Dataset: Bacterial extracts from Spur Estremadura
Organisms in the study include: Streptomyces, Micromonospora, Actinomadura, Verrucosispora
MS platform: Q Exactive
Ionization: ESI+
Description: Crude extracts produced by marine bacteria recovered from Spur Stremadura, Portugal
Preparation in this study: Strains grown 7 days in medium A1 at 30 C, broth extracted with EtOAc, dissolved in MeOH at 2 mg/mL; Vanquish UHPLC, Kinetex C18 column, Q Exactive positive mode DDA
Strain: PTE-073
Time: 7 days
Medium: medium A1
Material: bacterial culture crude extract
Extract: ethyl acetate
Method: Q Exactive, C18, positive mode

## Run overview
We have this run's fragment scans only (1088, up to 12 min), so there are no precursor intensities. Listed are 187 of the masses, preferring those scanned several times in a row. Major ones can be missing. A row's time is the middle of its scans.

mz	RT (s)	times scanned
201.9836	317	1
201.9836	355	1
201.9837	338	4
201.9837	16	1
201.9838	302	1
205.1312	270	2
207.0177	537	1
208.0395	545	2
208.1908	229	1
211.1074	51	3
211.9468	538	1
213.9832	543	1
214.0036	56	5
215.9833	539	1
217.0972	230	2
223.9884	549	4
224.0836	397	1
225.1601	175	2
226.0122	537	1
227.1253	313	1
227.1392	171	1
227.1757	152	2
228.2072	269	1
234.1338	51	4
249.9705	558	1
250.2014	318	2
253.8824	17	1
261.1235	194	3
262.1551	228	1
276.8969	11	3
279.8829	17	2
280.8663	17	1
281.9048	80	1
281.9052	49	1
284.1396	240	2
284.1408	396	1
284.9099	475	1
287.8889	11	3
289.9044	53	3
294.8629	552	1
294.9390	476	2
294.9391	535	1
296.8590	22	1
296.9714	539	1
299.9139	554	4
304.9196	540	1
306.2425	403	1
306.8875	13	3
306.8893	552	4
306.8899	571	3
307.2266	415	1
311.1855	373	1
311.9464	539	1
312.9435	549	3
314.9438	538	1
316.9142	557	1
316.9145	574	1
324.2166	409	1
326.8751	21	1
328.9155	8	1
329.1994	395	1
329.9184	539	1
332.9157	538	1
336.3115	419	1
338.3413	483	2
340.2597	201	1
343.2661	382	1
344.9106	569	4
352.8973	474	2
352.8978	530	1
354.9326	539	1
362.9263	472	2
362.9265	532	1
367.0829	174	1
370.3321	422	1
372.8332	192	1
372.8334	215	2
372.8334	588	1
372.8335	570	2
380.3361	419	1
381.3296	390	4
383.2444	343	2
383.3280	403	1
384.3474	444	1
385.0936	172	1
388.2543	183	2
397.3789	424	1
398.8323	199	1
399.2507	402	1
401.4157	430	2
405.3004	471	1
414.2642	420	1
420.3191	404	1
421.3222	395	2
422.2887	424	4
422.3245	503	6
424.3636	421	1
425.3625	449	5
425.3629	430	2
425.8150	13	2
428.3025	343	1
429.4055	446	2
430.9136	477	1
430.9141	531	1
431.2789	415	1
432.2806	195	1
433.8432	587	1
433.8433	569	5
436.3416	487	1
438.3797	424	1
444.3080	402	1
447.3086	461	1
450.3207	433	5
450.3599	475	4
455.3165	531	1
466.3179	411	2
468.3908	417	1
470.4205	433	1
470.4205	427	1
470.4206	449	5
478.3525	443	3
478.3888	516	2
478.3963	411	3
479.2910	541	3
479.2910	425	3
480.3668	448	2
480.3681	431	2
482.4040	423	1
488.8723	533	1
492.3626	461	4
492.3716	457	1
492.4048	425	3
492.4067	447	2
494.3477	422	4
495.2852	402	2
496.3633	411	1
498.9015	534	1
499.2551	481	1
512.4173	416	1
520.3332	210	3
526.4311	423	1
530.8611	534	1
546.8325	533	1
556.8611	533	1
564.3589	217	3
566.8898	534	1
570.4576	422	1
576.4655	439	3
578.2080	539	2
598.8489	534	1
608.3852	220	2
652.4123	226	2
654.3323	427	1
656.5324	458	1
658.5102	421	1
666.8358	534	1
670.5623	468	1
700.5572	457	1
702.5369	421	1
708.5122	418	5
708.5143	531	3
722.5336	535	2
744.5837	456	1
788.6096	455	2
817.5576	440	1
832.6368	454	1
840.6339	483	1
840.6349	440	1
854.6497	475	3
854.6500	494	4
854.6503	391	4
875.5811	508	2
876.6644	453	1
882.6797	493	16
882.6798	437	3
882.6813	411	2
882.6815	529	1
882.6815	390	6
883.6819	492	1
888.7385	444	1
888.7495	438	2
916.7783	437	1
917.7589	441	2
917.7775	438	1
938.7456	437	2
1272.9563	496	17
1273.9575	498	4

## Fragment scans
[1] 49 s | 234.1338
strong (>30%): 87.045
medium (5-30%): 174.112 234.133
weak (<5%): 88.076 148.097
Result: Tentatively 2-[2-acetyloxyethyl(2-hydroxyethyl)amino]ethyl acetate, CC(=O)OCCN(CCO)CCOC(C)=O (C10H19NO5, [M+H]+). Confidence 0.64. Class: Carboxylic acids and derivatives.
Peaks: 87.045: C4H7O2+ loss of C6H13NO3; 174.112: C8H16NO3+ loss of C2H4O2; 234.133: precursor
Candidates for C10H19NO5 [M+H]+, with the chance of each: 2-[2-acetyloxyethyl(2-hydroxyethyl)amino]ethyl acetate, CC(=O)OCCN(CCO)CCOC(C)=O 0.64; not listed 0.36

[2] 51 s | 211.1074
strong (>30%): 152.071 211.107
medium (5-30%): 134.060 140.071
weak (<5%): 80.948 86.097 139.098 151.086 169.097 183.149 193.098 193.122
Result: Tentatively CC(=O)NCc1c(CO)cnc(C)c1O (C10H14N2O3, [M+H]+). Confidence 0.53.
Peaks: 134.060: C8H8NO+ loss of C2H7NO2; 140.071: C7H10NO2+ loss of C3H5NO; 152.071: C8H10NO2+ loss of C2H5NO; 211.107: precursor
Candidates for C10H14N2O3 [M+H]+, with the chance of each: CC(=O)NCc1c(CO)cnc(C)c1O 0.53; not listed 0.47

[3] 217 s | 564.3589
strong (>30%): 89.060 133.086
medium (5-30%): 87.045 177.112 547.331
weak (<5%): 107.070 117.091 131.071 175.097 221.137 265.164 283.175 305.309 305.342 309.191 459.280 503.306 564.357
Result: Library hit: dodecaethylene glycol; C24H50O13; [M+NH4]+; OCCOCCOCCOCCOCCOCCOCCOCCOCCOCCOCCOCCO. Class: Organic oxygen compounds / Organooxygen compounds.
Peaks: 87.045: C4H7O2+; 89.060: C4H9O2+ from *CCOCCO; 117.091: C6H13O2+; 131.071: C6H11O3+; 133.086: C6H13O3+ from *CCOCCOCCO; 175.097: C8H15O4+; 177.112: C8H17O4+ from *CCOCCOCCOCCO; 265.164: C12H25O6+ from *CCOCCOCCOCCOCCOCCO; 309.191: C14H29O7+ from *CCOCCOCCOCCOCCOCCOCCO; 503.306: C22H47O12+ from *OCCOCCOCCOCCOCCOCCOCCOCCOCCOCCOCCO; 547.331: C24H51O13+ loss of NH3; 564.357: precursor

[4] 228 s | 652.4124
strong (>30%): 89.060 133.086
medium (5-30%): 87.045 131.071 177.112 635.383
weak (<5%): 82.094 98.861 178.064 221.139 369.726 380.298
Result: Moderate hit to HO-PEG14-OH, OCCOCCOCCOCCOCCOCCOCCOCCOCCOCCOCCOCCOCCOCCO; C28H58O15 as [M+NH4]+. The formula is firmer than the structure.
Peaks: 87.045: C4H7O2+; 89.060: C4H9O2+; 131.071: C6H11O3+; 133.086: C6H13O3+; 177.112: C8H17O4+; 221.139: C10H21O5+

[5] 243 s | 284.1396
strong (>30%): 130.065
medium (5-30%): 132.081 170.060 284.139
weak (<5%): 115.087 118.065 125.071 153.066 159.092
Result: cyclo(L-Trp-L-Pro), C16H17N3O2, [M+H]+, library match (level 2). SMILES O=C1NC(Cc2c[nH]c3ccccc23)C(=O)N2CCCC12.
Peaks: 115.087: C5H11N2O+ loss of C11H7NO; 125.071: C6H9N2O+ loss of C10H9NO; 130.065: C9H8N+ indolylmethyl (quinolinium); 132.081: C9H10N+ from *Cc1c[nH]c2ccccc12; 153.066: C7H9N2O2+ from *C1NC(=O)C2CCCN2C1=O; 159.092: C10H11N2+ tryptophan immonium; 170.060: C11H8NO+ loss of C5H10N2O; 284.139: precursor

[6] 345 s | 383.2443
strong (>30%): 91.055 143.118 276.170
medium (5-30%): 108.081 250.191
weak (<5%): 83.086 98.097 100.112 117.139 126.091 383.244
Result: [M+H]+ of C22H30N4O2, probably 1-benzyl-3-[6-(benzylcarbamoylamino)hexyl]urea, O=C(NCCCCCCNC(=O)NCc1ccccc1)NCc1ccccc1. Confidence 0.74.
Peaks: 91.055: C7H7+ benzyl/tropylium; 108.081: C7H10N+ from *NCc1ccccc1; 126.091: C7H12NO+; 143.118: C7H15N2O+; 250.191: C14H24N3O+ from *NCCCCCCNC(=O)NCc1ccccc1; 276.170: C15H22N3O2+ from *C(=O)NCCCCCCNC(=O)NCc1ccccc1; 383.244: precursor
Candidates for C22H30N4O2 [M+H]+, with the chance of each: 1-benzyl-3-[6-(benzylcarbamoylamino)hexyl]urea, O=C(NCCCCCCNC(=O)NCc1ccccc1)NCc1ccccc1 0.74; not listed 0.26

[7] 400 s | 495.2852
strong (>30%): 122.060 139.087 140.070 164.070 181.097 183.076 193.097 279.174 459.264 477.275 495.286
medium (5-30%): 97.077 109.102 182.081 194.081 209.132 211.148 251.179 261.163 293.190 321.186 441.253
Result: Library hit: CCC1C(C)CC2C3CC4=CCC(=O)c5c(O)[nH]c(c5O)CCCNC(=O)C=CCC4C3C3OC3C12; C29H38N2O5; [M+H]+.
Peaks: 97.077: C5H9N2+; 109.102: C8H13+; 122.060: C7H8NO+; 139.087: C7H11N2O+; 140.070: C7H10NO2+; 164.070: C9H10NO2+; 181.097: C9H13N2O2+; 182.081: C9H12NO3+; 183.076: C8H11N2O3+; 193.097: C10H13N2O2+; 194.081: C10H12NO3+; 209.132: C16H17+; 211.148: C16H19+; 251.179: C19H23+; 261.163: C20H21+; 279.174: C20H23O+; 293.190: C21H25O+; 321.186: C22H25O2+ loss of C7H14N2O3; 441.253: C29H33N2O2+ loss of 3 H2O; 459.264: C29H35N2O3+ loss of 2 H2O; 477.275: C29H37N2O4+ loss of H2O; 495.286: precursor

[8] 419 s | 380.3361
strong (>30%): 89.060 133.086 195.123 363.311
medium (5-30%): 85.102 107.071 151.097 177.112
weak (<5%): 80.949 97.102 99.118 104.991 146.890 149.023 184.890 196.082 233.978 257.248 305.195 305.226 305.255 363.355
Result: [M+NH4]+ of C20H42O5; probably 3,6,9,12-Tetraoxatetracosan-1-ol, CCCCCCCCCCCCOCCOCCOCCOCCO or a near isomer. Confidence 0.72. Class: Organooxygen compounds.
Peaks: 85.102: C6H13+; 107.071: C4H11O3+; 151.097: C6H15O4+; 195.123: C8H19O5+ loss of C12H27N; 363.311: C20H43O5+ loss of NH3

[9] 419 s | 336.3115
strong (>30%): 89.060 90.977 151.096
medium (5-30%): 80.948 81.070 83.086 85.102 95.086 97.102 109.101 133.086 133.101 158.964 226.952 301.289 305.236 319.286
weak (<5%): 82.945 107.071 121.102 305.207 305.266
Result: [M+NH4]+ of C18H38O4; a weak lead is Triethylene Glycol Monododecyl Ether, CCCCCCCCCCCCOCCOCCOCCO or something close to it. Confidence 0.70. Class: Organooxygen compounds.
Peaks: 81.070: C6H9+; 83.086: C6H11+; 85.102: C6H13+; 95.086: C7H11+; 97.102: C7H13+; 107.071: C4H11O3+; 109.101: C8H13+; 133.101: C10H13+; 151.096: C6H15O4+ loss of C12H27N; 319.286: C18H39O4+ loss of NH3

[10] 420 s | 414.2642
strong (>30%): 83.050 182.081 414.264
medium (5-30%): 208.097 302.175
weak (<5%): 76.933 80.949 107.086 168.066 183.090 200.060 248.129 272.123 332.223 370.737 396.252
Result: [M+H]+ of C25H35NO4; a weak lead is 10-Ketone piericidin A, CC=C(C)C(=O)C(C)C=C(C)C=CCC(C)=CCc1[nH]c(OC)c(OC)c(=O)c1C or something close to it. Confidence 0.51. Class: Prenol lipids.
Peaks: 83.050: C5H7O+; 182.081: C9H12NO3+; 208.097: C11H14NO3+; 248.129: C14H18NO3+ loss of C11H18O; 302.175: C18H24NO3+ loss of C7H12O; 332.223: C20H30NO3+ loss of C5H6O; 396.252: C25H34NO3+ loss of H2O; 414.264: precursor
Candidates, with the chance of each: 10-Ketone piericidin A, CC=C(C)C(=O)C(C)C=C(C)C=CCC(C)=CCc1[nH]c(OC)c(OC)c(=O)c1C as [M+H]+ 0.43; Piericidin C1, COc1nc(CC=C(C)CC=CC(C)=CC(C)C(O)C2(C)OC2C)c(C)c(O)c1OC as [M+H-H2O]+ 0.05; not listed 0.52

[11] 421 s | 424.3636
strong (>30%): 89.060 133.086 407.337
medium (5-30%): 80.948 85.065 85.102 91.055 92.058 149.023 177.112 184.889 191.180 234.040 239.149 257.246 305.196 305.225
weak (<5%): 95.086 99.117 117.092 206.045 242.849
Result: [M+NH4]+ of C22H46O6; a weak lead is Laureth-5, CCCCCCCCCCCCOCCOCCOCCOCCOCCO or something close to it. Confidence 0.64. Class: Organooxygen compounds.
Peaks: 85.065: C5H9O+; 85.102: C6H13+; 91.055: C7H7+; 95.086: C7H11+; 99.117: C7H15+; 191.180: C14H23+; 239.149: C10H23O6+ loss of C12H27N; 407.337: C22H47O6+ loss of NH3

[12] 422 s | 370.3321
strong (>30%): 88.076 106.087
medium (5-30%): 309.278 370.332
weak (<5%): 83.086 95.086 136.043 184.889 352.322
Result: Probably FA 18:1 amide of diethanolamine, C22H43NO3, as [M+H]+. Confidence 0.77.
Peaks: 88.076: C4H10NO+; 106.087: C4H12NO2+; 309.278: C20H37O2+ loss of C2H7NO; 370.332: precursor

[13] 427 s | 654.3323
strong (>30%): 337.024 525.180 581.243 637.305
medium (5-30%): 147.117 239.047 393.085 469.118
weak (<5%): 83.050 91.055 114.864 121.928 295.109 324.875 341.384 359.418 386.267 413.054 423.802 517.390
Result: Tentatively CC(C)(C)c1ccc(OP2(=O)OCC3(CO2)COP(=O)(Oc2ccc(C(C)(C)C)cc2C(C)(C)C)OC3)c(C(C)(C)C)c1 (C33H50O8P2, [M+NH4]+). Confidence 0.66.
Peaks: 83.050: C5H7O+; 91.055: C7H7+; 147.117: C11H15+; 239.047: C11H12O4P+; 337.024: C11H15O8P2+; 393.085: C15H23O8P2+; 413.054: C17H19O8P2+; 469.118: C21H27O8P2+ loss of C12H27N; 525.180: C25H35O8P2+ loss of C8H19N; 581.243: C29H43O8P2+ loss of C4H11N; 637.305: C33H51O8P2+ loss of NH3
Candidates for C33H50O8P2 [M+NH4]+, with the chance of each: CC(C)(C)c1ccc(OP2(=O)OCC3(CO2)COP(=O)(Oc2ccc(C(C)(C)C)cc2C(C)(C)C)OC3)c(C(C)(C)C)c1 0.66; not listed 0.34

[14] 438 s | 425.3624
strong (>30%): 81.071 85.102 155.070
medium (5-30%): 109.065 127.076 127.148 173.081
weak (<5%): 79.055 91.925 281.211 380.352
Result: [M+H]+ of C26H48O4, probably DINCH, CC(C)CCCCCCOC(=O)C1CCCCC1C(=O)OCCCCCCC(C)C. Confidence 0.82. Class: Fatty Acyls.
Peaks: 81.071: C6H9+; 85.102: C6H13+ from *CCCC(C)C; 109.065: C7H9O+; 127.076: C7H11O2+; 127.148: C9H19+ from *CCCCCCC(C)C; 155.070: C8H11O3+; 173.081: C8H13O4+
Candidates for C26H48O4 [M+H]+, with the chance of each: DINCH, CC(C)CCCCCCOC(=O)C1CCCCC1C(=O)OCCCCCCC(C)C 0.82; dinonyl cyclohexane-1,2-dicarboxylate, CCCCCCCCCOC(=O)C1CCCCC1C(=O)OCCCCCCCCC 0.04; not listed 0.14

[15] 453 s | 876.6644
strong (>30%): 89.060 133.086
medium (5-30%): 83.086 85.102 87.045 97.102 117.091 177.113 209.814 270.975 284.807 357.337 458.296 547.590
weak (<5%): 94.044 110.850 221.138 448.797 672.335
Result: [M+NH4]+ of C44H90O15; a weak lead is CCCCCCCCCCCCCCCCOCCOCCOCCOCCOCCOCCOCCOCCOCCOCCOCCOCCOCCOCCO or something close to it. Confidence 0.52. Class: Organooxygen compounds.
Peaks: 83.086: C6H11+; 85.102: C6H13+; 87.045: C4H7O2+; 89.060: C4H9O2+; 97.102: C7H13+; 117.091: C6H13O2+; 133.086: C6H13O3+; 177.113: C8H17O4+; 221.138: C10H21O5+; 357.337: C22H45O3+; 458.296: C20H44NO10+
Candidates for C44H90O15 [M+NH4]+, with the chance of each: CCCCCCCCCCCCCCCCOCCOCCOCCOCCOCCOCCOCCOCCOCCOCCOCCOCCOCCOCCO 0.43; not listed 0.57

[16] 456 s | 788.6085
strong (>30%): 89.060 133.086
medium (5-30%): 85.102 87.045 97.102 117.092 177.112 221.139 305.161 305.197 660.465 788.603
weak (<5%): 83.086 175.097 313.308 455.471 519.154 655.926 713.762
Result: [M+NH4]+ of C40H82O13; a weak lead is CCCCCCCCCCCCCCCCOCCOCCOCCOCCOCCOCCOCCOCCOCCOCCOCCOCCO or something close to it. Confidence 0.52. Class: Organooxygen compounds.
Peaks: 83.086: C6H11+; 85.102: C6H13+; 87.045: C4H7O2+; 89.060: C4H9O2+; 97.102: C7H13+; 117.092: C6H13O2+; 133.086: C6H13O3+; 175.097: C8H15O4+; 177.112: C8H17O4+; 221.139: C10H21O5+; 305.161: C14H25O7+; 305.197: C15H29O6+; 788.603: precursor
Candidates for C40H82O13 [M+NH4]+, with the chance of each: CCCCCCCCCCCCCCCCOCCOCCOCCOCCOCCOCCOCCOCCOCCOCCOCCOCCO 0.38; CCCCCCCCC(CCCCCC)COCCOCCOCCOCCOCCOCCOCCOCCOCCOCCOCCOCCO 0.05; CCCCCCCCCCCCC(CC)COCCOCCOCCOCCOCCOCCOCCOCCOCCOCCOCCOCCO 0.04; not listed 0.53

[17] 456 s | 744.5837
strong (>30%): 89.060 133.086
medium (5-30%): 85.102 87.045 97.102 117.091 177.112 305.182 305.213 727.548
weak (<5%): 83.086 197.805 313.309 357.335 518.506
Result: [M+NH4]+ of C38H78O12; a weak lead is CCCCCCCCCCCCCCCCOCCOCCOCCOCCOCCOCCOCCOCCOCCOCCOCCO or something close to it. Confidence 0.62. Class: Organooxygen compounds.
Peaks: 85.102: C6H13+; 87.045: C4H7O2+; 89.060: C4H9O2+; 97.102: C7H13+; 117.091: C6H13O2+; 133.086: C6H13O3+; 177.112: C8H17O4+

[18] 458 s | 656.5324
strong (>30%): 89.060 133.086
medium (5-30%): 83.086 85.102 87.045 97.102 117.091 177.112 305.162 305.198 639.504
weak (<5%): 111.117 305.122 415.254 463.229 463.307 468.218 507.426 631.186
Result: [M+NH4]+ of C34H70O10; a weak lead is CCCCCCCCCCCCCCCCOCCOCCOCCOCCOCCOCCOCCOCCOCCO or something close to it. Confidence 0.65. Class: Organooxygen compounds.
Peaks: 83.086: C6H11+; 85.102: C6H13+; 87.045: C4H7O2+; 97.102: C7H13+; 117.091: C6H13O2+; 305.198: C18H27NO3+•; 507.426: C28H59O7+ loss of C6H15NO3; 639.504: C34H71O10+ loss of NH3

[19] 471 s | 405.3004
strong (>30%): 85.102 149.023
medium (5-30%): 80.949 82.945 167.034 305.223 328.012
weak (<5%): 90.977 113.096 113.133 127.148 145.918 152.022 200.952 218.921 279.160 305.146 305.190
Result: [M+H]+ of C25H40O4; a weak lead is 2-O-(6-methylheptyl) 1-O-nonyl benzene-1,2-dicarboxylate, CCCCCCCCCOC(=O)c1ccccc1C(=O)OCCCCCC(C)C or something close to it. Confidence 0.52. Class: Benzene and substituted derivatives.
Peaks: 85.102: C6H13+; 113.133: C8H17+; 149.023: C8H5O3+; 167.034: C8H7O4+

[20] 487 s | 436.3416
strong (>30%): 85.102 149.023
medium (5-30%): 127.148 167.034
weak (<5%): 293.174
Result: [M+NH4]+ of C26H42O4; probably Diisononyl phthalate, CC(C)CCCCCCOC(=O)c1ccccc1C(=O)OCCCCCCC(C)C or a near isomer. Confidence 0.75. Class: Benzene and substituted derivatives.
Peaks: 85.102: C6H13+; 127.148: C9H19+; 149.023: C8H5O3+; 167.034: C8H7O4+; 293.174: C17H25O4+ loss of C9H21N

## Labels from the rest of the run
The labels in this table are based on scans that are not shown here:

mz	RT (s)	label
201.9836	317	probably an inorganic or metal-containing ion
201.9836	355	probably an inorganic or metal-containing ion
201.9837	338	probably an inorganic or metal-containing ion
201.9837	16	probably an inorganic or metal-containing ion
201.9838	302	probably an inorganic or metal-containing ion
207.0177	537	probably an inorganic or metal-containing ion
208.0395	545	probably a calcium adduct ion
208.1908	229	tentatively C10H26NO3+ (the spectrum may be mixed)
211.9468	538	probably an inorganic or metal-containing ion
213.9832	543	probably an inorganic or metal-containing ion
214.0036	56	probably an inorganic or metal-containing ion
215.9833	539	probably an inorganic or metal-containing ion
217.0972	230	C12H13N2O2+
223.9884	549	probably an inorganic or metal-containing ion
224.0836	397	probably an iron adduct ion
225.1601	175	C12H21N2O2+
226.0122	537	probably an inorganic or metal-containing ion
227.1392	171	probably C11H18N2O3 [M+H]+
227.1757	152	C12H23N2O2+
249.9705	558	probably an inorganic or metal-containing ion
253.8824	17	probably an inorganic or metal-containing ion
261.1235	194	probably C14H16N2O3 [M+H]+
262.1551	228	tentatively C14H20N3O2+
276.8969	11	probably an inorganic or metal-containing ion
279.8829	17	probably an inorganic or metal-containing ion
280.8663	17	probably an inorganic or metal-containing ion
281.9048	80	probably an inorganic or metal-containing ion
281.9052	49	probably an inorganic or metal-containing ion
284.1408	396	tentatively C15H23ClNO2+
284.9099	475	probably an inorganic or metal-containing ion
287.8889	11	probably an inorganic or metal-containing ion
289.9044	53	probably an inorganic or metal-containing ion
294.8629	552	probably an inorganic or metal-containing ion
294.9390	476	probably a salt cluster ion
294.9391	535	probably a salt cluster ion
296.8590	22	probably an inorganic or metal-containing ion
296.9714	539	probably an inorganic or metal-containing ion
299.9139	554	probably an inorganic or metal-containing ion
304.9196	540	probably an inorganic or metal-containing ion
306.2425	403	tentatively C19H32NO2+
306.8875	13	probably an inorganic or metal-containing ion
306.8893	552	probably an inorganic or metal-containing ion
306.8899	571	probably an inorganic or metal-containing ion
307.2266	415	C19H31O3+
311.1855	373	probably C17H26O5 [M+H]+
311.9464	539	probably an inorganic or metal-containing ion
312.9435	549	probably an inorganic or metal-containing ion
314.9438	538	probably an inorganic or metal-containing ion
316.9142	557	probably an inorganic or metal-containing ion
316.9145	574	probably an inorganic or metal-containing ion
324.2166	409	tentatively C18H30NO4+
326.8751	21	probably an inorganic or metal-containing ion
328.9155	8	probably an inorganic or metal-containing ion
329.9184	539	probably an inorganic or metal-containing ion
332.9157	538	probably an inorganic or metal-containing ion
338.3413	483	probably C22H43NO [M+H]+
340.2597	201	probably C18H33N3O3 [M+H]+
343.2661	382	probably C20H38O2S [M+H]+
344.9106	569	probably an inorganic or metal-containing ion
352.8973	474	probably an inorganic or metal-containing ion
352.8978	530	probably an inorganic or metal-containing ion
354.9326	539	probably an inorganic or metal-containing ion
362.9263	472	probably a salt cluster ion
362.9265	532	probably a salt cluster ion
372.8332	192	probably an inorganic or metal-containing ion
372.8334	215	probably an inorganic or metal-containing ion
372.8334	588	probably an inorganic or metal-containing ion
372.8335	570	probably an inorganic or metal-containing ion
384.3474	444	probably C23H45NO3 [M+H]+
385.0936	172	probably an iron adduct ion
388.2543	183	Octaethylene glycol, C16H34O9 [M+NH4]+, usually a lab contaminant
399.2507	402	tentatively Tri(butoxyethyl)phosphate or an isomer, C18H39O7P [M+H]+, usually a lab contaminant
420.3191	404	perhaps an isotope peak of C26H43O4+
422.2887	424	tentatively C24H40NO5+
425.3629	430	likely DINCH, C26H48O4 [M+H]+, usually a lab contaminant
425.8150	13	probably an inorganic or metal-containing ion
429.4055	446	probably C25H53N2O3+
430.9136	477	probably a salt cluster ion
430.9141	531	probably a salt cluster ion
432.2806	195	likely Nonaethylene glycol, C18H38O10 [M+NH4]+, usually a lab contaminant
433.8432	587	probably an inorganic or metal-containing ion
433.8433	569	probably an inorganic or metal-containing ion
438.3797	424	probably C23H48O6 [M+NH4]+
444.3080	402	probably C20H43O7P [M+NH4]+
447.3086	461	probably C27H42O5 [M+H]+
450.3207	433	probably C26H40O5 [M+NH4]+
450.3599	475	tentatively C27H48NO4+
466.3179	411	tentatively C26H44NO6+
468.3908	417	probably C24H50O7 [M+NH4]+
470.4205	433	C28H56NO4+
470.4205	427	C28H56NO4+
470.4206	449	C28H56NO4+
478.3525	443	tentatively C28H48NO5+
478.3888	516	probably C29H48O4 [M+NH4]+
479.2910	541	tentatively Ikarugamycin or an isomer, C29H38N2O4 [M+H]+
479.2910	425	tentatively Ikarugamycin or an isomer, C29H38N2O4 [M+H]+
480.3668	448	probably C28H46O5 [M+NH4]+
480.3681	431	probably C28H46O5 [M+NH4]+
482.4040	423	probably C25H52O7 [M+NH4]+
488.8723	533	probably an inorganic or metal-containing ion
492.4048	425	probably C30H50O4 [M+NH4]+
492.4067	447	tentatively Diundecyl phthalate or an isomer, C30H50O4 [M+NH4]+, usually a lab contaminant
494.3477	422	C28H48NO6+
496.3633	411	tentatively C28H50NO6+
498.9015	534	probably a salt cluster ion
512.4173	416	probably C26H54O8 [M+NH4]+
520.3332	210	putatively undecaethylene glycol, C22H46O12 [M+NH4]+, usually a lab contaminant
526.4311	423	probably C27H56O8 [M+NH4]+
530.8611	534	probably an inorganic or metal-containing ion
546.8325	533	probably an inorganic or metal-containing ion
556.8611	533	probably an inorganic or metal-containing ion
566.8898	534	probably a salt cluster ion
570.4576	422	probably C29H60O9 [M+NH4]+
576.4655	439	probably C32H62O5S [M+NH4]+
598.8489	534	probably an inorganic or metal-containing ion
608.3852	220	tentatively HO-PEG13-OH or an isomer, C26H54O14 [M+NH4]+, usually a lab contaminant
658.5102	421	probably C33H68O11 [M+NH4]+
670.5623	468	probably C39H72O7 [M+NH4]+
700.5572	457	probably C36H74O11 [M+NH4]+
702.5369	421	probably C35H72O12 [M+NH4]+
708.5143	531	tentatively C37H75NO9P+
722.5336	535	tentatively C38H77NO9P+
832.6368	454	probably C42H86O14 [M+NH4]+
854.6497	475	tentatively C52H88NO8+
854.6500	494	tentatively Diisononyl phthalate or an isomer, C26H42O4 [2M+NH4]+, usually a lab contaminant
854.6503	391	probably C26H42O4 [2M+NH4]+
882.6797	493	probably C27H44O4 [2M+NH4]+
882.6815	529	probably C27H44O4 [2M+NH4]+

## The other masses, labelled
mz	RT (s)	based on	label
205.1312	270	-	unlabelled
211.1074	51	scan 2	tentatively CC(=O)NCc1c(CO)cnc(C)c1O, C10H14N2O3 [M+H]+
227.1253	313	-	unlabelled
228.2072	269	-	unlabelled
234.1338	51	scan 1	tentatively 2-[2-acetyloxyethyl(2-hydroxyethyl)amino]ethyl acetate, C10H19NO5 [M+H]+
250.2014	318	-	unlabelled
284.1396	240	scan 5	putatively cyclo(L-Trp-L-Pro), C16H17N3O2 [M+H]+
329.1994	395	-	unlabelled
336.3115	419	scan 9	tentatively Triethylene Glycol Monododecyl Ether or an isomer, C18H38O4 [M+NH4]+, usually a lab contaminant
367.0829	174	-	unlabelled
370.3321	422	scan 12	likely FA 18:1 amide of diethanolamine, C22H43NO3 [M+H]+, usually a lab contaminant
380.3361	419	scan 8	likely 3,6,9,12-Tetraoxatetracosan-1-ol or an isomer, C20H42O5 [M+NH4]+, usually a lab contaminant
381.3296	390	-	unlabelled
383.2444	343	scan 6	likely 1-benzyl-3-[6-(benzylcarbamoylamino)hexyl]urea, C22H30N4O2 [M+H]+, usually a lab contaminant
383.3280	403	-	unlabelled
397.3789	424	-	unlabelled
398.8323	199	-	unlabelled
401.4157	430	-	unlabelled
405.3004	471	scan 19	tentatively 2-O-(6-methylheptyl) 1-O-nonyl benzene-1,2-dicarboxylate or an isomer, C25H40O4 [M+H]+, usually a lab contaminant
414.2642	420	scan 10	tentatively 10-Ketone piericidin A or an isomer, C25H35NO4 [M+H]+
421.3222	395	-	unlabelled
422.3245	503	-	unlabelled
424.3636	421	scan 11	tentatively Laureth-5 or an isomer, C22H46O6 [M+NH4]+, usually a lab contaminant
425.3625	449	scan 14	likely DINCH, C26H48O4 [M+H]+, usually a lab contaminant
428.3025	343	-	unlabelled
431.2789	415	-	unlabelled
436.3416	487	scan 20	likely Diisononyl phthalate or an isomer, C26H42O4 [M+NH4]+, usually a lab contaminant
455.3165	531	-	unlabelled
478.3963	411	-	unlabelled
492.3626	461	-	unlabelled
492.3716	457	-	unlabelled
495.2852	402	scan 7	putatively CCC1C(C)CC2C3CC4=CCC(=O)c5c(O)[nH]c(c5O)CCCNC(=O)C=CCC4C3C3OC3C12, C29H38N2O5 [M+H]+
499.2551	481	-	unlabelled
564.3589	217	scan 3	putatively dodecaethylene glycol, C24H50O13 [M+NH4]+, usually a lab contaminant
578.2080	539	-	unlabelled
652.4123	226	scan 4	tentatively HO-PEG14-OH or an isomer, C28H58O15 [M+NH4]+, usually a lab contaminant
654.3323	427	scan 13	tentatively CC(C)(C)c1ccc(OP2(=O)OCC3(CO2)COP(=O)(Oc2ccc(C(C)(C)C)cc2C(C)(C)C)OC3)c(C(C)(C)C)c1, C33H50O8P2 [M+NH4]+, usually a lab contaminant
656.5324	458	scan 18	tentatively CCCCCCCCCCCCCCCCOCCOCCOCCOCCOCCOCCOCCOCCOCCO or an isomer, C34H70O10 [M+NH4]+, usually a lab contaminant
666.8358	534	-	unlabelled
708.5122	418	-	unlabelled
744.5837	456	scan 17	tentatively CCCCCCCCCCCCCCCCOCCOCCOCCOCCOCCOCCOCCOCCOCCOCCOCCO or an isomer, C38H78O12 [M+NH4]+, usually a lab contaminant
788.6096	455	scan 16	tentatively CCCCCCCCCCCCCCCCOCCOCCOCCOCCOCCOCCOCCOCCOCCOCCOCCOCCO or an isomer, C40H82O13 [M+NH4]+, usually a lab contaminant
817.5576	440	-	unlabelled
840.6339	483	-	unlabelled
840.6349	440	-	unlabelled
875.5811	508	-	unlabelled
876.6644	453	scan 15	tentatively CCCCCCCCCCCCCCCCOCCOCCOCCOCCOCCOCCOCCOCCOCCOCCOCCOCCOCCOCCO or an isomer, C44H90O15 [M+NH4]+, usually a lab contaminant
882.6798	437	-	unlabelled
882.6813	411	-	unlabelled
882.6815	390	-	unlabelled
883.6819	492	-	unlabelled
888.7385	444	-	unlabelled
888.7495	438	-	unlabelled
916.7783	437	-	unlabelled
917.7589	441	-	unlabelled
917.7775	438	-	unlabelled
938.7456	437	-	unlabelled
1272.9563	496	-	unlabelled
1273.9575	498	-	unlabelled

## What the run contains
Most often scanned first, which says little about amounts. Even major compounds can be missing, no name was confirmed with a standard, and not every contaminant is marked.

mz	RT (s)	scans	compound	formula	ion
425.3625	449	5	likely DINCH, usually a lab contaminant	C26H48O4	[M+H]+
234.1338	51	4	tentatively 2-[2-acetyloxyethyl(2-hydroxyethyl)amino]ethyl acetate	C10H19NO5	[M+H]+
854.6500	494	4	tentatively Diisononyl phthalate or an isomer, usually a lab contaminant	C26H42O4	[2M+NH4]+
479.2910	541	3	tentatively Ikarugamycin or an isomer	C29H38N2O4	[M+H]+
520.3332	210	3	putatively undecaethylene glycol, usually a lab contaminant	C22H46O12	[M+NH4]+
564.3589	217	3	putatively dodecaethylene glycol, usually a lab contaminant	C24H50O13	[M+NH4]+
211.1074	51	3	tentatively CC(=O)NCc1c(CO)cnc(C)c1O	C10H14N2O3	[M+H]+
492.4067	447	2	tentatively Diundecyl phthalate or an isomer, usually a lab contaminant	C30H50O4	[M+NH4]+
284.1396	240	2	putatively cyclo(L-Trp-L-Pro)	C16H17N3O2	[M+H]+
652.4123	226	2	tentatively HO-PEG14-OH or an isomer, usually a lab contaminant	C28H58O15	[M+NH4]+
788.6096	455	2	tentatively CCCCCCCCCCCCCCCCOCCOCCOCCOCCOCCOCCOCCOCCOCCOCCOCCOCCO or an isomer, usually a lab contaminant	C40H82O13	[M+NH4]+
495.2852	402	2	putatively CCC1C(C)CC2C3CC4=CCC(=O)c5c(O)[nH]c(c5O)CCCNC(=O)C=CCC4C3C3OC3C12	C29H38N2O5	[M+H]+
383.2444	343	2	likely 1-benzyl-3-[6-(benzylcarbamoylamino)hexyl]urea, usually a lab contaminant	C22H30N4O2	[M+H]+
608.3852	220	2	tentatively HO-PEG13-OH or an isomer, usually a lab contaminant	C26H54O14	[M+NH4]+
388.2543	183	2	Octaethylene glycol, usually a lab contaminant	C16H34O9	[M+NH4]+
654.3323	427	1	tentatively CC(C)(C)c1ccc(OP2(=O)OCC3(CO2)COP(=O)(Oc2ccc(C(C)(C)C)cc2C(C)(C)C)OC3)c(C(C)(C)C)c1, usually a lab contaminant	C33H50O8P2	[M+NH4]+
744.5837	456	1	tentatively CCCCCCCCCCCCCCCCOCCOCCOCCOCCOCCOCCOCCOCCOCCOCCOCCO or an isomer, usually a lab contaminant	C38H78O12	[M+NH4]+
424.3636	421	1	tentatively Laureth-5 or an isomer, usually a lab contaminant	C22H46O6	[M+NH4]+
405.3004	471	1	tentatively 2-O-(6-methylheptyl) 1-O-nonyl benzene-1,2-dicarboxylate or an isomer, usually a lab contaminant	C25H40O4	[M+H]+
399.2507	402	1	tentatively Tri(butoxyethyl)phosphate or an isomer, usually a lab contaminant	C18H39O7P	[M+H]+
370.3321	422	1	likely FA 18:1 amide of diethanolamine, usually a lab contaminant	C22H43NO3	[M+H]+
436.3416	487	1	likely Diisononyl phthalate or an isomer, usually a lab contaminant	C26H42O4	[M+NH4]+
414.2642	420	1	tentatively 10-Ketone piericidin A or an isomer	C25H35NO4	[M+H]+
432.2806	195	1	likely Nonaethylene glycol, usually a lab contaminant	C18H38O10	[M+NH4]+
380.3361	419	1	likely 3,6,9,12-Tetraoxatetracosan-1-ol or an isomer, usually a lab contaminant	C20H42O5	[M+NH4]+
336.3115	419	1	tentatively Triethylene Glycol Monododecyl Ether or an isomer, usually a lab contaminant	C18H38O4	[M+NH4]+
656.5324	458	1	tentatively CCCCCCCCCCCCCCCCOCCOCCOCCOCCOCCOCCOCCOCCOCCO or an isomer, usually a lab contaminant	C34H70O10	[M+NH4]+
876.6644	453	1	tentatively CCCCCCCCCCCCCCCCOCCOCCOCCOCCOCCOCCOCCOCCOCCOCCOCCOCCOCCOCCO or an isomer, usually a lab contaminant	C44H90O15	[M+NH4]+